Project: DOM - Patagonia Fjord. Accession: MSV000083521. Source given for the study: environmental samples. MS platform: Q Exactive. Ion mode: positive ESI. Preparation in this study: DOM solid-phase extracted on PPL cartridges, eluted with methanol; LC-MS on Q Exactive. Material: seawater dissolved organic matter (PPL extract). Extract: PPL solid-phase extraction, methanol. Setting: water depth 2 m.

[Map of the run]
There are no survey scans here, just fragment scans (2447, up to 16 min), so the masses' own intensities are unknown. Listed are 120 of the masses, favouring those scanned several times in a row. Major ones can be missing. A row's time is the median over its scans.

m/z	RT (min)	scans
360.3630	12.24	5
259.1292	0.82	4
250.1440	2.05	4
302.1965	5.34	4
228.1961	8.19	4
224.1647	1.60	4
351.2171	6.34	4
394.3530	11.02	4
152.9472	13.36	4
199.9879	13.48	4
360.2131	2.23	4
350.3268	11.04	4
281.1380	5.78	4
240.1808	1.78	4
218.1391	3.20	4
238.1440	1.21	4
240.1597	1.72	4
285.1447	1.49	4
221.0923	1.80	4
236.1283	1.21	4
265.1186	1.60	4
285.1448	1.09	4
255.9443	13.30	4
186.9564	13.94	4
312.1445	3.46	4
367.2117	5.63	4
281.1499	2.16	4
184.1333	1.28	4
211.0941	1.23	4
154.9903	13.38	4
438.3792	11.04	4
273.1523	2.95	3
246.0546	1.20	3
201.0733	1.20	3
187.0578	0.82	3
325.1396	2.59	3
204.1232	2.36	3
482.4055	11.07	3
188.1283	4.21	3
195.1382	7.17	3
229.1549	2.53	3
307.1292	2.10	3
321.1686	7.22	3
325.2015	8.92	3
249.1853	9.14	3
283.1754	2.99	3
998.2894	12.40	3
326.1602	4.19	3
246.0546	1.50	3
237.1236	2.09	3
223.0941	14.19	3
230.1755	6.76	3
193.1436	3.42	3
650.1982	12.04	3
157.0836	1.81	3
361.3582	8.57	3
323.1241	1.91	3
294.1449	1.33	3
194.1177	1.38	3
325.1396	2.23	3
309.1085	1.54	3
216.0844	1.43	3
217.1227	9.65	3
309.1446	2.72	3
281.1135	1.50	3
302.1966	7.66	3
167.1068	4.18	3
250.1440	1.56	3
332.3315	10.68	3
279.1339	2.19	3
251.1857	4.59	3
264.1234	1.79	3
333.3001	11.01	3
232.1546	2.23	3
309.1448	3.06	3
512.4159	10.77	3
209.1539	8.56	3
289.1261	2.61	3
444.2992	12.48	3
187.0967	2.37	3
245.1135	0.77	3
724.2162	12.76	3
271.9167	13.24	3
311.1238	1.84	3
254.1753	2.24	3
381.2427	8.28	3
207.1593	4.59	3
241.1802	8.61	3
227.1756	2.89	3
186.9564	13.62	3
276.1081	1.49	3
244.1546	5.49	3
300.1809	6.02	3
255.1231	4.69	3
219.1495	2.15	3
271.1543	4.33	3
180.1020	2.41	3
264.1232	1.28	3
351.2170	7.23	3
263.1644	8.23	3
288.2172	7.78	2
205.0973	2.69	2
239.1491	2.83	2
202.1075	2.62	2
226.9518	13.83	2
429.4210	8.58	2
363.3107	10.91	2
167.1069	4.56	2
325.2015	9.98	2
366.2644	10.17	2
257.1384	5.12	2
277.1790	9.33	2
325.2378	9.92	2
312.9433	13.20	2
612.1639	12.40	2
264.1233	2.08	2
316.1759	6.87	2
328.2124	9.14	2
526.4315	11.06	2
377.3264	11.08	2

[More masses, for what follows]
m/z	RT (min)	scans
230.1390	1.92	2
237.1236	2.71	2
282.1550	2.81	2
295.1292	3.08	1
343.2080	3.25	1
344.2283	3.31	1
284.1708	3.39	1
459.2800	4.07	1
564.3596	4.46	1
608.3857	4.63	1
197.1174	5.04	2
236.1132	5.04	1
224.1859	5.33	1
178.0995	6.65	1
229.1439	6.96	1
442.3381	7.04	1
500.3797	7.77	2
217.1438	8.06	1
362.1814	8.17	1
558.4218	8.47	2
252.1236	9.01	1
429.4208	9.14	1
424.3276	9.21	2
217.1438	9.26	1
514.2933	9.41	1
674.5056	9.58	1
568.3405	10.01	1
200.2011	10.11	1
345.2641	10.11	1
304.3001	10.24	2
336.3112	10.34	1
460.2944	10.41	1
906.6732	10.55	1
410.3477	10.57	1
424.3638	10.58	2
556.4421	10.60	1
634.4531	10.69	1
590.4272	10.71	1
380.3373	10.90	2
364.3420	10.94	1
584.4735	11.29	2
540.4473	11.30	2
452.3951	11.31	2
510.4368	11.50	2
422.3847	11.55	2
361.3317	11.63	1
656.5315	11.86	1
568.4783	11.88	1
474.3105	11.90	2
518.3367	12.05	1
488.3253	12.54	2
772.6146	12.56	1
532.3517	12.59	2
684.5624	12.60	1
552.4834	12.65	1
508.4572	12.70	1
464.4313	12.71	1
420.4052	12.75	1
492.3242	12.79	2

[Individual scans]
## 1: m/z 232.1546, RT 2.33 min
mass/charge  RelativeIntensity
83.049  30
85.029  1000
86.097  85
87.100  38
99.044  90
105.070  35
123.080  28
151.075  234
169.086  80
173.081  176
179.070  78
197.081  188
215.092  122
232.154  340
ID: Level 3: CAR 4:0 | C11H21NO4 | [M+H]+.
Assigned peaks:
85.029 C4H5O2+
86.097 C5H12N+
99.044 C5H7O2+
151.075 C9H11O2+
169.086 C9H13O3+
173.081 C8H13O4+
232.154 precursor

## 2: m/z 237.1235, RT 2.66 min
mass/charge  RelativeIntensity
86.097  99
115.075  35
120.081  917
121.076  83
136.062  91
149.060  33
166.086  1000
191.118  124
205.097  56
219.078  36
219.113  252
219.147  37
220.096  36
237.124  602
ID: [M+H]+ of C12H16N2O3; a weak lead is Ala-phe, CC(N)C(=O)NC(Cc1ccccc1)C(=O)O or something close to it.
Assigned peaks:
86.097 C5H12N+
120.081 C8H10N+
121.076 C7H9N2+
166.086 C9H12NO2+
191.118 C11H15N2O+
205.097 C11H13N2O2+
219.113 C12H15N2O2+
237.124 precursor

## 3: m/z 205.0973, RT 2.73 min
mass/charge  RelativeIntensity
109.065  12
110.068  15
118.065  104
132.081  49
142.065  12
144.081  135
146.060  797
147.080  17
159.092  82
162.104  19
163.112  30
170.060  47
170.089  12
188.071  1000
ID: Level 2: Tryptophan | C11H12N2O2 | [M+H]+ | NC(Cc1c[nH]c2ccccc12)C(=O)O Alternative with the same formula: O=C(O)CNCc1c[nH]c2ccccc12.
Assigned peaks:
118.065 C8H8N+
132.081 C9H10N+
142.065 C10H8N+
144.081 C10H10N+
146.060 C9H8NO+
159.092 C10H11N2+
170.060 C11H8NO+
188.071 C11H10NO2+

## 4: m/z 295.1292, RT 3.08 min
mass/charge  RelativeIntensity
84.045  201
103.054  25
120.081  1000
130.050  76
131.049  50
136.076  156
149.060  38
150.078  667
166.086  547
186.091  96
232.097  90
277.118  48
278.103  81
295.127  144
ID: [M+H]+ of C14H18N2O5, probably Glutamylphenylalanine, NC(CCC(=O)NC(Cc1ccccc1)C(=O)O)C(=O)O.
Assigned peaks:
84.045 C4H6NO+
120.081 C8H10N+ phenylalanine immonium
130.050 C5H8NO3+
131.049 C9H7O+
136.076 C8H10NO+
166.086 C9H12NO2+
186.091 C12H12NO+
232.097 C13H14NO3+
277.118 C14H17N2O4+
278.103 C14H16NO5+
295.127 precursor
Structure candidates for C14H18N2O5 [M+H]+, most likely first:
Glutamylphenylalanine, NC(CCC(=O)NC(Cc1ccccc1)C(=O)O)C(=O)O 78%
something else 22%

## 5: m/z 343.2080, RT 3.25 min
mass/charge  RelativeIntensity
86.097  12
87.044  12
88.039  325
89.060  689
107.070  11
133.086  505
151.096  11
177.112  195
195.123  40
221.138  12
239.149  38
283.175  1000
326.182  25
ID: [M+NH4]+ of C13H27NO8; best candidate, uncertain: NC(=O)OCCOCCOCCOCCOCCOCCO.
Assigned peaks:
88.039 C3H6NO2+
89.060 C4H9O2+
177.112 C8H17O4+
283.175 C12H27O7+
Structure candidates for C13H27NO8 [M+NH4]+, most likely first:
NC(=O)OCCOCCOCCOCCOCCOCCO 62%
something else 38%

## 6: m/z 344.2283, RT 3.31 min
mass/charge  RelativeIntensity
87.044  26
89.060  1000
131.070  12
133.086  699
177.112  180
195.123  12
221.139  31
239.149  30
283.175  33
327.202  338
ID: Best structure, with high confidence: heptaethylene glycol, OCCOCCOCCOCCOCCOCCOCCO (C14H30O8, [M+NH4]+).
Assigned peaks:
89.060 C4H9O2+
177.112 C8H17O4+
327.202 C14H31O8+
Structure candidates for C14H30O8 [M+NH4]+, most likely first:
heptaethylene glycol, OCCOCCOCCOCCOCCOCCOCCO 96%
something else 4%

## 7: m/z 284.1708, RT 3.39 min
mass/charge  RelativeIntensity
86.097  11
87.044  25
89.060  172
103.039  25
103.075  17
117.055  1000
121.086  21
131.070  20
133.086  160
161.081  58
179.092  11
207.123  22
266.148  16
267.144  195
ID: [M+NH4]+ of C11H22O7; best candidate, uncertain: COC(=O)COCCOCCOCCOCCO. Class: Carboxylic acids and derivatives.
Assigned peaks:
89.060 C4H9O2+
117.055 C5H9O3+
267.144 C11H23O7+
Structure candidates for C11H22O7 [M+NH4]+, most likely first:
COC(=O)COCCOCCOCCOCCO 69%
something else 31%

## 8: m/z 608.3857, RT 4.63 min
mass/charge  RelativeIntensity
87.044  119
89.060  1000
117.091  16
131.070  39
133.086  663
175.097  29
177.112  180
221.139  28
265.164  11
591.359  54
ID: Level 3: C26H54O14 | [M+NH4]+ | HO-PEG13-OH or isomer | C(COCCOCCOCCOCCOCCOCCOCCO)OCCOCCOCCOCCOCCO.
Assigned peaks:
87.044 C4H7O2+
89.060 C4H9O2+
117.091 C6H13O2+
177.112 C8H17O4+
221.139 C10H21O5+
265.164 C12H25O6+

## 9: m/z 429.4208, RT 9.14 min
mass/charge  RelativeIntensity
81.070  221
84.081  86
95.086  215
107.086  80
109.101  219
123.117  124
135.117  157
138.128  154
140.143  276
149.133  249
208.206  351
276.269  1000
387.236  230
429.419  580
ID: [M+H]+ of C29H52N2; a weak lead is CC(C)=CCNCCCCN(CC=C(C)C)CC1C(C)=CCC2C(C)(C)CCCC12C or something close to it.
Assigned peaks:
81.070 C6H9+
84.081 C5H10N+
95.086 C7H11+
107.086 C8H11+
109.101 C8H13+
123.117 C9H15+
135.117 C10H15+
138.128 C9H16N+
140.143 C9H18N+
149.133 C11H17+
208.206 C14H26N+
276.269 C19H34N+
429.419 precursor
Structure candidates for C29H52N2 [M+H]+, most likely first:
CC(C)=CCNCCCCN(CC=C(C)C)CC1C(C)=CCC2C(C)(C)CCCC12C 19%
CC(C)=CCCC(C)=CCCC(C)=CCNCCCCNCC=C(C)CCC=C(C)C (in silico) 10%
something else 71%

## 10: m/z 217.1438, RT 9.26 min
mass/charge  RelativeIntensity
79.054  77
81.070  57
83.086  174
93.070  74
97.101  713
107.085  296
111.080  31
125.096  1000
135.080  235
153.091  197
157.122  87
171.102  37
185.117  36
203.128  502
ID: [M+H]+ of C11H20O4, probably Dimethyl azelate, COC(=O)CCCCCCCC(=O)OC. Class: Fatty Acyls.
Assigned peaks:
79.054 C6H7+
81.070 C6H9+
83.086 C6H11+
93.070 C7H9+
97.101 C7H13+
107.085 C8H11+
125.096 C8H13O+
135.080 C9H11O+
153.091 C9H13O2+
157.122 C9H17O2+
203.128 C10H19O4+
Structure candidates for C11H20O4 [M+H]+, most likely first:
Dimethyl azelate, COC(=O)CCCCCCCC(=O)OC 71%
10-Methoxy-10-oxodecanoic acid, COC(=O)CCCCCCCCC(=O)O 4%
something else 25%

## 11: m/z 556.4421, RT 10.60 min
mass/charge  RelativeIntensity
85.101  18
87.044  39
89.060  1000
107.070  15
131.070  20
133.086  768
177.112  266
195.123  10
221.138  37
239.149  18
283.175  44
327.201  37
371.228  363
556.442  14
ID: Likely Octaethylene glycol monododecyl ether, CCCCCCCCCCCCOCCOCCOCCOCCOCCOCCOCCOCCO or a close isomer (C28H58O9, [M+NH4]+).
Assigned peaks:
89.060 C4H9O2+
177.112 C8H17O4+
283.175 C12H27O7+
371.228 C16H35O9+
556.442 precursor

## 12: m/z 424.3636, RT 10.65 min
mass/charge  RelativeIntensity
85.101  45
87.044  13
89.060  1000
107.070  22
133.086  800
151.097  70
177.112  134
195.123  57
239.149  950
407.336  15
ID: Likely Laureth-5, CCCCCCCCCCCCOCCOCCOCCOCCOCCO or a close isomer (C22H46O6, [M+NH4]+).
Assigned peaks:
85.101 C6H13+
151.097 C6H15O4+
195.123 C8H19O5+
239.149 C10H23O6+

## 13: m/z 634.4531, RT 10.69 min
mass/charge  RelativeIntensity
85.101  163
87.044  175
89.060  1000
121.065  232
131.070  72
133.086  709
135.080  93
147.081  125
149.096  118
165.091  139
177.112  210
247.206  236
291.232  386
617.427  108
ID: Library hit: Nonoxynol-9; C33H60O10; [M+NH4]+; CCCCCCCCCc1ccc(OCCOCCOCCOCCOCCOCCOCCOCCOCCO)cc1.
Assigned peaks:
85.101 C6H13+
87.044 C4H7O2+
89.060 C4H9O2+
121.065 C8H9O+
131.070 C6H11O3+
135.080 C9H11O+
147.081 C10H11O+
149.096 C10H13O+
165.091 C10H13O2+
177.112 C8H17O4+
247.206 C17H27O+
291.232 C19H31O2+
617.427 C33H61O10+

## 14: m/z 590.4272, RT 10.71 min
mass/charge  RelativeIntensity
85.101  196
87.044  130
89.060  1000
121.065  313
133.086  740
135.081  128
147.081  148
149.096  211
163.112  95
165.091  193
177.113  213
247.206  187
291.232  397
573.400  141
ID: [M+NH4]+ of C31H56O9; a weak lead is CCCCCCCCCc1ccc(OCCOCCOCCOCCOCCOCCOCCOCCO)cc1 or something close to it.
Assigned peaks:
85.101 C6H13+
87.044 C4H7O2+
121.065 C8H9O+
135.081 C9H11O+
147.081 C10H11O+
149.096 C10H13O+
163.112 C11H15O+
165.091 C10H13O2+
247.206 C17H27O+
291.232 C19H31O2+
573.400 C31H57O9+
Structure candidates for C31H56O9 [M+NH4]+, most likely first:
CCCCCCCCCc1ccc(OCCOCCOCCOCCOCCOCCOCCOCCO)cc1 30%
CCCCCCC(C)(C)c1ccc(OCCOCCOCCOCCOCCOCCOCCOCCO)cc1 20%
something else 50%

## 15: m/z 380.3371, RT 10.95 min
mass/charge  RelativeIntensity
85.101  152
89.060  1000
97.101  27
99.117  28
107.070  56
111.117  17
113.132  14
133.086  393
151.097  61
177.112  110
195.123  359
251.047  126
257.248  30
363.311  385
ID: Likely 3,6,9,12-Tetraoxatetracosan-1-ol, CCCCCCCCCCCCOCCOCCOCCOCCO or a close isomer (C20H42O5, [M+NH4]+).
Assigned peaks:
85.101 C6H13+
107.070 C4H11O3+
151.097 C6H15O4+
195.123 C8H19O5+
363.311 C20H43O5+

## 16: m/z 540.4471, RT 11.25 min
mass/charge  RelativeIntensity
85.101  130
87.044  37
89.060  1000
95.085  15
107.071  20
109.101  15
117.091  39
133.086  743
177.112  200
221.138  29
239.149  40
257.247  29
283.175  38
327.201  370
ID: [M+NH4]+ of C28H58O8; a weak lead is CCCCCCCCCCCCCCOCCOCCOCCOCCOCCOCCOCCO or something close to it. Class: Organooxygen compounds.
Assigned peaks:
85.101 C6H13+
239.149 C10H23O6+
327.201 C14H31O8+

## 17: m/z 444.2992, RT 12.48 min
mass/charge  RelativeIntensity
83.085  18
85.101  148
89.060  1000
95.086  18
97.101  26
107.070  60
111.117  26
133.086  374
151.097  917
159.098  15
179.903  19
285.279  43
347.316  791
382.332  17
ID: Likely 2-[2-(2-tetradecoxyethoxy)ethoxy]ethyl hydrogen sulfate, CCCCCCCCCCCCCCOCCOCCOCCOS(=O)(=O)O or a close isomer (C20H42O7S, [M+NH4]+). Class: Organic sulfuric acids and derivatives.
Assigned peaks:
85.101 C6H13+
89.060 C4H9O2+
107.070 C4H11O3+
151.097 C6H15O4+
285.279 C18H37O2+
347.316 C20H43O4+

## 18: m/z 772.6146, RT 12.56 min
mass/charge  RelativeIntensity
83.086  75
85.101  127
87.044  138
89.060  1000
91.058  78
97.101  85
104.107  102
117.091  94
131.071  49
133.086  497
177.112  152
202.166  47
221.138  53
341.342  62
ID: [M+NH4]+ of C40H82O12; a weak lead is CCCCCCCCCCCCCCCCCCOCCOCCOCCOCCOCCOCCOCCOCCOCCOCCOCCO or something close to it.
Assigned peaks:
83.086 C6H11+
85.101 C6H13+
87.044 C4H7O2+
89.060 C4H9O2+
97.101 C7H13+
117.091 C6H13O2+
131.071 C6H11O3+
177.112 C8H17O4+
221.138 C10H21O5+
341.342 C22H45O2+

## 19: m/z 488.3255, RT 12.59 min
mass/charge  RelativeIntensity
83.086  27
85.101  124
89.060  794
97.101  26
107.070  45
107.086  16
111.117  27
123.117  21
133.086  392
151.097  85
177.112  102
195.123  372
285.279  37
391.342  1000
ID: Likely CCCCCCCCCCCCCCOCCOCCOCCOCCOS(=O)(=O)O or a close isomer (C22H46O8S, [M+NH4]+).
Assigned peaks:
85.101 C6H13+
89.060 C4H9O2+
107.070 C4H11O3+
151.097 C6H15O4+
177.112 C8H17O4+
195.123 C8H19O5+
391.342 C22H47O5+

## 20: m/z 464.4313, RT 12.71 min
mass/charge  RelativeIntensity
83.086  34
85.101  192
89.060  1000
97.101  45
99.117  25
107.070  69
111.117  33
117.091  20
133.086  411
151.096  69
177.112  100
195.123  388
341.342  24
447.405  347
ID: [M+NH4]+ of C26H54O5; a weak lead is 2-[2-[2-(2-octadecoxyethoxy)ethoxy]ethoxy]ethanol, CCCCCCCCCCCCCCCCCCOCCOCCOCCOCCO or something close to it.
Assigned peaks:
85.101 C6H13+
97.101 C7H13+
107.070 C4H11O3+
151.096 C6H15O4+
195.123 C8H19O5+
447.405 C26H55O5+

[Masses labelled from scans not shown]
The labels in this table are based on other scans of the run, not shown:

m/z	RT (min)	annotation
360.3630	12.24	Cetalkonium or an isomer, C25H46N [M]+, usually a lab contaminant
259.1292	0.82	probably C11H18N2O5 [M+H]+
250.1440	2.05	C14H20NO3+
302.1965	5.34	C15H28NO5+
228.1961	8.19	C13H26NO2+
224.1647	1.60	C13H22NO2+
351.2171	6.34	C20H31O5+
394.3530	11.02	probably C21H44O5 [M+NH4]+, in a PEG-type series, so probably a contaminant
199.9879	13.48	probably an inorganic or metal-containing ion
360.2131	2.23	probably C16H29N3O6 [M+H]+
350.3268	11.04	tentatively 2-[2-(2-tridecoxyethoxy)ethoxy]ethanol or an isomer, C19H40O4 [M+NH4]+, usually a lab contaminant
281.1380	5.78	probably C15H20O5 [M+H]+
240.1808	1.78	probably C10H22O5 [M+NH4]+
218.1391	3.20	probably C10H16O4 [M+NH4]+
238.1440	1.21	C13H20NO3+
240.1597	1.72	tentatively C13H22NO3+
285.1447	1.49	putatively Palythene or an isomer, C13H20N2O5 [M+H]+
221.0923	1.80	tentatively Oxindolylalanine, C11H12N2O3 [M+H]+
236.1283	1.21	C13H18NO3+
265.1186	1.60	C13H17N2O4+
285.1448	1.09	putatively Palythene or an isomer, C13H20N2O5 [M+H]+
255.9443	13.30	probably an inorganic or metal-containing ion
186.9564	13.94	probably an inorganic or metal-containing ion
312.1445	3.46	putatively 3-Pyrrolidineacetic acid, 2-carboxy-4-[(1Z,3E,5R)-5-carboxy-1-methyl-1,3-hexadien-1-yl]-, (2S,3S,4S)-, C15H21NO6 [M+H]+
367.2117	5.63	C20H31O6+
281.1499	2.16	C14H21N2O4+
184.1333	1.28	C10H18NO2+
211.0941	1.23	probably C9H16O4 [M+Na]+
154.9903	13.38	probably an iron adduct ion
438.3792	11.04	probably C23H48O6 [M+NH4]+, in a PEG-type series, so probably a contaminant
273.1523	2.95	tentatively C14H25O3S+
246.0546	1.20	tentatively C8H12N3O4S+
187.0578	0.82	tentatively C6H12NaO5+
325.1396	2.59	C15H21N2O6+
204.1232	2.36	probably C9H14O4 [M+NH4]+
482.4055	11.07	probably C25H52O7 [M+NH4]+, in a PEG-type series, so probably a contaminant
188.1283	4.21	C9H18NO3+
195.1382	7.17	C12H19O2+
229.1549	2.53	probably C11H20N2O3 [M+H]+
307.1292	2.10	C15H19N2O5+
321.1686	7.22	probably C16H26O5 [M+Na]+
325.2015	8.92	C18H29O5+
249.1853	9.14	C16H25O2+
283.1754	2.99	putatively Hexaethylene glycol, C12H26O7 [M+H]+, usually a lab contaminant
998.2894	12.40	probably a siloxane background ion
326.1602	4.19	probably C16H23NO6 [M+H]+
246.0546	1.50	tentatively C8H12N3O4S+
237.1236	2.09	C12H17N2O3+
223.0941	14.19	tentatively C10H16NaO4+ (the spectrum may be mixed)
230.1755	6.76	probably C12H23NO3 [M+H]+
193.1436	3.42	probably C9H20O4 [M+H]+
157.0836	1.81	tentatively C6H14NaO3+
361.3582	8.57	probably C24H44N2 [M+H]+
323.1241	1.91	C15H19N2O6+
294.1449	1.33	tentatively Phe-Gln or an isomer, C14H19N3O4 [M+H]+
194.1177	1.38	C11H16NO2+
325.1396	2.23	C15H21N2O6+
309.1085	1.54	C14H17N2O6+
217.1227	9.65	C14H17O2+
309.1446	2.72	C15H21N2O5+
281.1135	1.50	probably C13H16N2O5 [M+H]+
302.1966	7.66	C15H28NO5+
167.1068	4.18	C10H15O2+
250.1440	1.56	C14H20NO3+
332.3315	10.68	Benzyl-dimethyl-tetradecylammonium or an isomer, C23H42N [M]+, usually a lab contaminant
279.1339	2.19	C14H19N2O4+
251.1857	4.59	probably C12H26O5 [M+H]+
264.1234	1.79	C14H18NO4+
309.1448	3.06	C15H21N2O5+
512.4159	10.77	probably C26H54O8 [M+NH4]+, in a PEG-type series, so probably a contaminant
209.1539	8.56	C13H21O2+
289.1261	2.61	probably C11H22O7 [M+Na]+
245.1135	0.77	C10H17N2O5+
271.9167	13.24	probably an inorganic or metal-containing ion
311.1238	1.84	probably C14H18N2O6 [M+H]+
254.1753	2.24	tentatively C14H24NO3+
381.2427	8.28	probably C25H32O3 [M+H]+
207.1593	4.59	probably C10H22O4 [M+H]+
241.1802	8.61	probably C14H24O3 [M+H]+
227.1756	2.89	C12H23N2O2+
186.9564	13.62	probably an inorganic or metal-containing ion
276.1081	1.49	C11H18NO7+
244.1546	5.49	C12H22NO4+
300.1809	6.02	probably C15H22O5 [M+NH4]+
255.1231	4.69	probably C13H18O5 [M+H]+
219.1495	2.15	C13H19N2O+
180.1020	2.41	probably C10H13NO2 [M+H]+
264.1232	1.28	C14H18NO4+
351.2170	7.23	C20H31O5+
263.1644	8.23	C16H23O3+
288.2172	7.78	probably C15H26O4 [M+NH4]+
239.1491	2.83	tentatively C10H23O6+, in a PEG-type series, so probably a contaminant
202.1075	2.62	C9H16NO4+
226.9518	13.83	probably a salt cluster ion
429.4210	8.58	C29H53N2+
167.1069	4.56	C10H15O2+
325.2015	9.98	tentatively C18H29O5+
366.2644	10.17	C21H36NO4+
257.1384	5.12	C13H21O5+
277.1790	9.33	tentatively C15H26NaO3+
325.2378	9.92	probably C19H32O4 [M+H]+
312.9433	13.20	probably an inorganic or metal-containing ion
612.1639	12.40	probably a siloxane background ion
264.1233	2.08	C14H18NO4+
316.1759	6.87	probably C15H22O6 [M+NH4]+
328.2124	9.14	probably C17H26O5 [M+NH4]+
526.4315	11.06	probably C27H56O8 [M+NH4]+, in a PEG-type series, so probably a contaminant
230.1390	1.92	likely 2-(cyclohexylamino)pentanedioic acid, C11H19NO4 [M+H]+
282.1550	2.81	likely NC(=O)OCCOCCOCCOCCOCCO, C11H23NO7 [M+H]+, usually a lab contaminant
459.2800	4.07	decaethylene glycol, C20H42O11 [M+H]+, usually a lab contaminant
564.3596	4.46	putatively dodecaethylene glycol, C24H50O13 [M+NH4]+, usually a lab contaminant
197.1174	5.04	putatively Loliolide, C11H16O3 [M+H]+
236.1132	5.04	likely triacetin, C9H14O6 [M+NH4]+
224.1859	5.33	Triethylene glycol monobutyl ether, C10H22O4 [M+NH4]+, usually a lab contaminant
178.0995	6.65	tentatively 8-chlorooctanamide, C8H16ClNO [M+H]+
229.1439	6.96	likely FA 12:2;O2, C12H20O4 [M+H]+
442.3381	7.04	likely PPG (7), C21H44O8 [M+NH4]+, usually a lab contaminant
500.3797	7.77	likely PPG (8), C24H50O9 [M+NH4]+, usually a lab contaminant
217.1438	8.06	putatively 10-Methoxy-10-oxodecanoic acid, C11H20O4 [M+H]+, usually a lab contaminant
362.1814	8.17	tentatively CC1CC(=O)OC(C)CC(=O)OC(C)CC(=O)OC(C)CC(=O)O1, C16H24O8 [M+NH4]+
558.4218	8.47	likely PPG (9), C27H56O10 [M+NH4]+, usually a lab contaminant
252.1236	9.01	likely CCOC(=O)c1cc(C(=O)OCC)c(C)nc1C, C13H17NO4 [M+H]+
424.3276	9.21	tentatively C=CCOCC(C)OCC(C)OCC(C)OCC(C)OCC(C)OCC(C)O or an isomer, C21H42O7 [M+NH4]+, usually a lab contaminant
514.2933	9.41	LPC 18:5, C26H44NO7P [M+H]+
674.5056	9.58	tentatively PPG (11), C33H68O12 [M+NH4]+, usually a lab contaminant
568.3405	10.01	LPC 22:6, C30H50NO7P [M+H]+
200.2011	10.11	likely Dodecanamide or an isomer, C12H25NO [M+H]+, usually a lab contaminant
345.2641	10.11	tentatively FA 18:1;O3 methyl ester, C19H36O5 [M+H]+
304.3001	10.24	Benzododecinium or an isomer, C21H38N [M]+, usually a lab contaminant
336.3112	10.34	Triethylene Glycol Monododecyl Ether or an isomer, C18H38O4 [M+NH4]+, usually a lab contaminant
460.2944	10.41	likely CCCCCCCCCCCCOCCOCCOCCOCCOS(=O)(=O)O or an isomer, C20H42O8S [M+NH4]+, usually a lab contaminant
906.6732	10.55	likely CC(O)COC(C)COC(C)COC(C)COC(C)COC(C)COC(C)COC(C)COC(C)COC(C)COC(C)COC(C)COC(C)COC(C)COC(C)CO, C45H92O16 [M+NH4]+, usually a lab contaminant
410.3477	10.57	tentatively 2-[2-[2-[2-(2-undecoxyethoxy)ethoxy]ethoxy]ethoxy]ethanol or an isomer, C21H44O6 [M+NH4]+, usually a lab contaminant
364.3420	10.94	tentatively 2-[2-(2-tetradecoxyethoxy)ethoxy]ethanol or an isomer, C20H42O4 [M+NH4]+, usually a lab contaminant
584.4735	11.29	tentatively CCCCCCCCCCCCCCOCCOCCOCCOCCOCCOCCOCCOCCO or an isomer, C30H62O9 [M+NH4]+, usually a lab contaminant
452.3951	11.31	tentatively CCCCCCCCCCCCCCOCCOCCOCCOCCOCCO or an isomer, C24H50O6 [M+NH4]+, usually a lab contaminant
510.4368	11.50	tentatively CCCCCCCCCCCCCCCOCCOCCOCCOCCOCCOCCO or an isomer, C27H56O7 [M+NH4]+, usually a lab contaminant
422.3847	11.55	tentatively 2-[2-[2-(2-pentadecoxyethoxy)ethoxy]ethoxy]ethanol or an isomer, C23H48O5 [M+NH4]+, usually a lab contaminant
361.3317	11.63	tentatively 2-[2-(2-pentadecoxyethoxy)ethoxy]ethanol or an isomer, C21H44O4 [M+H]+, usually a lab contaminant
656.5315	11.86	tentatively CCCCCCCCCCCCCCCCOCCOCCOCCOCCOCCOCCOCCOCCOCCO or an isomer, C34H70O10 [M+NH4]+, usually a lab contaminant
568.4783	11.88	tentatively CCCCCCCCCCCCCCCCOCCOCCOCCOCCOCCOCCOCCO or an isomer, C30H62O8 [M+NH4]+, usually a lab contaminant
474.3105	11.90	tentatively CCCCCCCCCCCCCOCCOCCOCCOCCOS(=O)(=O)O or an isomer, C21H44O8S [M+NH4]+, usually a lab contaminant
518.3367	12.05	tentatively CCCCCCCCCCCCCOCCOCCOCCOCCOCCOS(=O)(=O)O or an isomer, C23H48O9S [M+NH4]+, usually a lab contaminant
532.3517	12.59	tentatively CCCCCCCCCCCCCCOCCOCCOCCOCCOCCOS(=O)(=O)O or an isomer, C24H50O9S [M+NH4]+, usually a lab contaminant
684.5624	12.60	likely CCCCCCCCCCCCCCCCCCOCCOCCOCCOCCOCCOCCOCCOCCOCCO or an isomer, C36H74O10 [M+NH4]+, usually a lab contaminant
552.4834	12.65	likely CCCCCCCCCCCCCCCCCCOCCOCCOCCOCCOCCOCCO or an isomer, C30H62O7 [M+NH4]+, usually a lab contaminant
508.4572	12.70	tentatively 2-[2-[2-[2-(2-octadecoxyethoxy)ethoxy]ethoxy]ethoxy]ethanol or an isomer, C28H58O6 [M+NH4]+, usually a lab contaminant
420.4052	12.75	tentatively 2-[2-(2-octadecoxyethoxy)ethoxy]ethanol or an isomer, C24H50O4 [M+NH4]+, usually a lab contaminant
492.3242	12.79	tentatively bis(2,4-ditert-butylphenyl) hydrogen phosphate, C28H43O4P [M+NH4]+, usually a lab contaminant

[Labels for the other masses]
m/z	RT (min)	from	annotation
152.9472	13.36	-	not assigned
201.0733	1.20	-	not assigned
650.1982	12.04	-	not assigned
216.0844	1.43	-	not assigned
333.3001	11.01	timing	probably [M+H]+ of the molecule that gives 350.3268 (tentatively 2-[2-(2-tridecoxyethoxy)ethoxy]ethanol or an isomer), usually a lab contaminant
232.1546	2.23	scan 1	CAR 4:0, C11H21NO4 [M+H]+
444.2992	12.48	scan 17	likely 2-[2-(2-tetradecoxyethoxy)ethoxy]ethyl hydrogen sulfate or an isomer, C20H42O7S [M+NH4]+, usually a lab contaminant
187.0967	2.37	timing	probably [M+H]+ of the molecule that gives 204.1232 (C9H14O4)
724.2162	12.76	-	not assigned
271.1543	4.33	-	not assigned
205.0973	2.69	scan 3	putatively Tryptophan or an isomer, C11H12N2O2 [M+H]+
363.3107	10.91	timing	probably [M+H]+ of the molecule that gives 380.3373 (likely 3,6,9,12-Tetraoxatetracosan-1-ol or an isomer), usually a lab contaminant
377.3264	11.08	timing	probably [M+H]+ of the molecule that gives 394.3530 (C21H44O5), in a PEG-type series, so probably a contaminant
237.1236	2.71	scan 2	tentatively Ala-phe or an isomer, C12H16N2O3 [M+H]+
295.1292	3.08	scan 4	likely Glutamylphenylalanine, C14H18N2O5 [M+H]+
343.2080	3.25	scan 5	tentatively NC(=O)OCCOCCOCCOCCOCCOCCO, C13H27NO8 [M+NH4]+, usually a lab contaminant
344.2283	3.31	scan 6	heptaethylene glycol, C14H30O8 [M+NH4]+, usually a lab contaminant
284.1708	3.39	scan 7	tentatively COC(=O)COCCOCCOCCOCCO, C11H22O7 [M+NH4]+, usually a lab contaminant
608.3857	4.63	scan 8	tentatively HO-PEG13-OH or an isomer, C26H54O14 [M+NH4]+, usually a lab contaminant
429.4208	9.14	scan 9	tentatively CC(C)=CCNCCCCN(CC=C(C)C)CC1C(C)=CCC2C(C)(C)CCCC12C or an isomer, C29H52N2 [M+H]+
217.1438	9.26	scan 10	likely Dimethyl azelate, C11H20O4 [M+H]+
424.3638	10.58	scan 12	likely Laureth-5 or an isomer, C22H46O6 [M+NH4]+, usually a lab contaminant
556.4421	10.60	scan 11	likely Octaethylene glycol monododecyl ether or an isomer, C28H58O9 [M+NH4]+, usually a lab contaminant
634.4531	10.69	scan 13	putatively Nonoxynol-9, C33H60O10 [M+NH4]+, usually a lab contaminant
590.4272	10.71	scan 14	tentatively CCCCCCCCCc1ccc(OCCOCCOCCOCCOCCOCCOCCOCCO)cc1 or an isomer, C31H56O9 [M+NH4]+, usually a lab contaminant
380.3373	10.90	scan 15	likely 3,6,9,12-Tetraoxatetracosan-1-ol or an isomer, C20H42O5 [M+NH4]+, usually a lab contaminant
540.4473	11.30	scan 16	tentatively CCCCCCCCCCCCCCOCCOCCOCCOCCOCCOCCOCCO or an isomer, C28H58O8 [M+NH4]+, usually a lab contaminant
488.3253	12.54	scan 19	likely CCCCCCCCCCCCCCOCCOCCOCCOCCOS(=O)(=O)O or an isomer, C22H46O8S [M+NH4]+, usually a lab contaminant
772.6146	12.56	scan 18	tentatively CCCCCCCCCCCCCCCCCCOCCOCCOCCOCCOCCOCCOCCOCCOCCOCCOCCO or an isomer, C40H82O12 [M+NH4]+, usually a lab contaminant
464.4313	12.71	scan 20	tentatively 2-[2-[2-(2-octadecoxyethoxy)ethoxy]ethoxy]ethanol or an isomer, C26H54O5 [M+NH4]+, usually a lab contaminant

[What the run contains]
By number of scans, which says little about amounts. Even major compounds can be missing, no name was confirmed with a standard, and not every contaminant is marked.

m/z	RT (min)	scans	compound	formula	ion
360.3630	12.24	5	Cetalkonium or an isomer, usually a lab contaminant	C25H46N	[M]+
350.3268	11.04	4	tentatively 2-[2-(2-tridecoxyethoxy)ethoxy]ethanol or an isomer, usually a lab contaminant	C19H40O4	[M+NH4]+
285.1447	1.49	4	putatively Palythene or an isomer	C13H20N2O5	[M+H]+
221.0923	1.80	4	tentatively Oxindolylalanine	C11H12N2O3	[M+H]+
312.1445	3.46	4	putatively 3-Pyrrolidineacetic acid, 2-carboxy-4-[(1Z,3E,5R)-5-carboxy-1-methyl-1,3-hexadien-1-yl]-, (2S,3S,4S)-	C15H21NO6	[M+H]+
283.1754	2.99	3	putatively Hexaethylene glycol, usually a lab contaminant	C12H26O7	[M+H]+
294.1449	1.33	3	tentatively Phe-Gln or an isomer	C14H19N3O4	[M+H]+
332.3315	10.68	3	Benzyl-dimethyl-tetradecylammonium or an isomer, usually a lab contaminant	C23H42N	[M]+
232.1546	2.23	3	CAR 4:0	C11H21NO4	[M+H]+
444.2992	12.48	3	likely 2-[2-(2-tetradecoxyethoxy)ethoxy]ethyl hydrogen sulfate or an isomer, usually a lab contaminant	C20H42O7S	[M+NH4]+
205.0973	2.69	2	putatively Tryptophan or an isomer	C11H12N2O2	[M+H]+
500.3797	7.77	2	likely PPG (8), usually a lab contaminant	C24H50O9	[M+NH4]+
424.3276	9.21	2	tentatively C=CCOCC(C)OCC(C)OCC(C)OCC(C)OCC(C)OCC(C)O or an isomer, usually a lab contaminant	C21H42O7	[M+NH4]+
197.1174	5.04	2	putatively Loliolide	C11H16O3	[M+H]+
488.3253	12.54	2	likely CCCCCCCCCCCCCCOCCOCCOCCOCCOS(=O)(=O)O or an isomer, usually a lab contaminant	C22H46O8S	[M+NH4]+
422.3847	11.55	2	tentatively 2-[2-[2-(2-pentadecoxyethoxy)ethoxy]ethoxy]ethanol or an isomer, usually a lab contaminant	C23H48O5	[M+NH4]+
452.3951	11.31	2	tentatively CCCCCCCCCCCCCCOCCOCCOCCOCCOCCO or an isomer, usually a lab contaminant	C24H50O6	[M+NH4]+
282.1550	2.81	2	likely NC(=O)OCCOCCOCCOCCOCCO, usually a lab contaminant	C11H23NO7	[M+H]+
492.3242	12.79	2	tentatively bis(2,4-ditert-butylphenyl) hydrogen phosphate, usually a lab contaminant	C28H43O4P	[M+NH4]+
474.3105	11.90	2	tentatively CCCCCCCCCCCCCOCCOCCOCCOCCOS(=O)(=O)O or an isomer, usually a lab contaminant	C21H44O8S	[M+NH4]+
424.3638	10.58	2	likely Laureth-5 or an isomer, usually a lab contaminant	C22H46O6	[M+NH4]+
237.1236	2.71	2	tentatively Ala-phe or an isomer	C12H16N2O3	[M+H]+
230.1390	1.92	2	likely 2-(cyclohexylamino)pentanedioic acid	C11H19NO4	[M+H]+
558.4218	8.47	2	likely PPG (9), usually a lab contaminant	C27H56O10	[M+NH4]+
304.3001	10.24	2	Benzododecinium or an isomer, usually a lab contaminant	C21H38N	[M]+
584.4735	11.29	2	tentatively CCCCCCCCCCCCCCOCCOCCOCCOCCOCCOCCOCCOCCO or an isomer, usually a lab contaminant	C30H62O9	[M+NH4]+
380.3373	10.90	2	likely 3,6,9,12-Tetraoxatetracosan-1-ol or an isomer, usually a lab contaminant	C20H42O5	[M+NH4]+
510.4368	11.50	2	tentatively CCCCCCCCCCCCCCCOCCOCCOCCOCCOCCOCCO or an isomer, usually a lab contaminant	C27H56O7	[M+NH4]+
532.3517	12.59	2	tentatively CCCCCCCCCCCCCCOCCOCCOCCOCCOCCOS(=O)(=O)O or an isomer, usually a lab contaminant	C24H50O9S	[M+NH4]+
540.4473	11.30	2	tentatively CCCCCCCCCCCCCCOCCOCCOCCOCCOCCOCCOCCO or an isomer, usually a lab contaminant	C28H58O8	[M+NH4]+
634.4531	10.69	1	putatively Nonoxynol-9, usually a lab contaminant	C33H60O10	[M+NH4]+
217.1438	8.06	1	putatively 10-Methoxy-10-oxodecanoic acid, usually a lab contaminant	C11H20O4	[M+H]+
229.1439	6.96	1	likely FA 12:2;O2	C12H20O4	[M+H]+
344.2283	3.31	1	heptaethylene glycol, usually a lab contaminant	C14H30O8	[M+NH4]+
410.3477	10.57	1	tentatively 2-[2-[2-[2-(2-undecoxyethoxy)ethoxy]ethoxy]ethoxy]ethanol or an isomer, usually a lab contaminant	C21H44O6	[M+NH4]+
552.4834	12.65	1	likely CCCCCCCCCCCCCCCCCCOCCOCCOCCOCCOCCOCCO or an isomer, usually a lab contaminant	C30H62O7	[M+NH4]+
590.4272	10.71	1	tentatively CCCCCCCCCc1ccc(OCCOCCOCCOCCOCCOCCOCCOCCO)cc1 or an isomer, usually a lab contaminant	C31H56O9	[M+NH4]+
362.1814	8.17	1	tentatively CC1CC(=O)OC(C)CC(=O)OC(C)CC(=O)OC(C)CC(=O)O1	C16H24O8	[M+NH4]+
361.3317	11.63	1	tentatively 2-[2-(2-pentadecoxyethoxy)ethoxy]ethanol or an isomer, usually a lab contaminant	C21H44O4	[M+H]+
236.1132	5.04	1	likely triacetin	C9H14O6	[M+NH4]+
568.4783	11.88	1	tentatively CCCCCCCCCCCCCCCCOCCOCCOCCOCCOCCOCCOCCO or an isomer, usually a lab contaminant	C30H62O8	[M+NH4]+
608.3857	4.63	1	tentatively HO-PEG13-OH or an isomer, usually a lab contaminant	C26H54O14	[M+NH4]+
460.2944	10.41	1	likely CCCCCCCCCCCCOCCOCCOCCOCCOS(=O)(=O)O or an isomer, usually a lab contaminant	C20H42O8S	[M+NH4]+
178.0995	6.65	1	tentatively 8-chlorooctanamide	C8H16ClNO	[M+H]+
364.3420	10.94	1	tentatively 2-[2-(2-tetradecoxyethoxy)ethoxy]ethanol or an isomer, usually a lab contaminant	C20H42O4	[M+NH4]+
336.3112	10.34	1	Triethylene Glycol Monododecyl Ether or an isomer, usually a lab contaminant	C18H38O4	[M+NH4]+
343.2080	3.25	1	tentatively NC(=O)OCCOCCOCCOCCOCCOCCO, usually a lab contaminant	C13H27NO8	[M+NH4]+
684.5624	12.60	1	likely CCCCCCCCCCCCCCCCCCOCCOCCOCCOCCOCCOCCOCCOCCOCCO or an isomer, usually a lab contaminant	C36H74O10	[M+NH4]+
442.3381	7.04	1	likely PPG (7), usually a lab contaminant	C21H44O8	[M+NH4]+
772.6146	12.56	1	tentatively CCCCCCCCCCCCCCCCCCOCCOCCOCCOCCOCCOCCOCCOCCOCCOCCOCCO or an isomer, usually a lab contaminant	C40H82O12	[M+NH4]+
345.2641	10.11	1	tentatively FA 18:1;O3 methyl ester	C19H36O5	[M+H]+
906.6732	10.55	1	likely CC(O)COC(C)COC(C)COC(C)COC(C)COC(C)COC(C)COC(C)COC(C)COC(C)COC(C)COC(C)COC(C)COC(C)COC(C)CO, usually a lab contaminant	C45H92O16	[M+NH4]+
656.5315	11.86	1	tentatively CCCCCCCCCCCCCCCCOCCOCCOCCOCCOCCOCCOCCOCCOCCO or an isomer, usually a lab contaminant	C34H70O10	[M+NH4]+
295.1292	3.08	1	likely Glutamylphenylalanine	C14H18N2O5	[M+H]+
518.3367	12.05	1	tentatively CCCCCCCCCCCCCOCCOCCOCCOCCOCCOS(=O)(=O)O or an isomer, usually a lab contaminant	C23H48O9S	[M+NH4]+
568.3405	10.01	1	LPC 22:6	C30H50NO7P	[M+H]+
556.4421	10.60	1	likely Octaethylene glycol monododecyl ether or an isomer, usually a lab contaminant	C28H58O9	[M+NH4]+
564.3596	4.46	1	putatively dodecaethylene glycol, usually a lab contaminant	C24H50O13	[M+NH4]+
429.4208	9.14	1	tentatively CC(C)=CCNCCCCN(CC=C(C)C)CC1C(C)=CCC2C(C)(C)CCCC12C or an isomer	C29H52N2	[M+H]+
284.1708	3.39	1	tentatively COC(=O)COCCOCCOCCOCCO, usually a lab contaminant	C11H22O7	[M+NH4]+
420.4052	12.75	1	tentatively 2-[2-(2-octadecoxyethoxy)ethoxy]ethanol or an isomer, usually a lab contaminant	C24H50O4	[M+NH4]+
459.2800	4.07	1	decaethylene glycol, usually a lab contaminant	C20H42O11	[M+H]+
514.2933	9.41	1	LPC 18:5	C26H44NO7P	[M+H]+
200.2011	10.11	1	likely Dodecanamide or an isomer, usually a lab contaminant	C12H25NO	[M+H]+
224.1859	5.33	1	Triethylene glycol monobutyl ether, usually a lab contaminant	C10H22O4	[M+NH4]+
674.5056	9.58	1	tentatively PPG (11), usually a lab contaminant	C33H68O12	[M+NH4]+
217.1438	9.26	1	likely Dimethyl azelate	C11H20O4	[M+H]+
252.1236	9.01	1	likely CCOC(=O)c1cc(C(=O)OCC)c(C)nc1C	C13H17NO4	[M+H]+
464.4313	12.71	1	tentatively 2-[2-[2-(2-octadecoxyethoxy)ethoxy]ethoxy]ethanol or an isomer, usually a lab contaminant	C26H54O5	[M+NH4]+
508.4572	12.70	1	tentatively 2-[2-[2-[2-(2-octadecoxyethoxy)ethoxy]ethoxy]ethoxy]ethanol or an isomer, usually a lab contaminant	C28H58O6	[M+NH4]+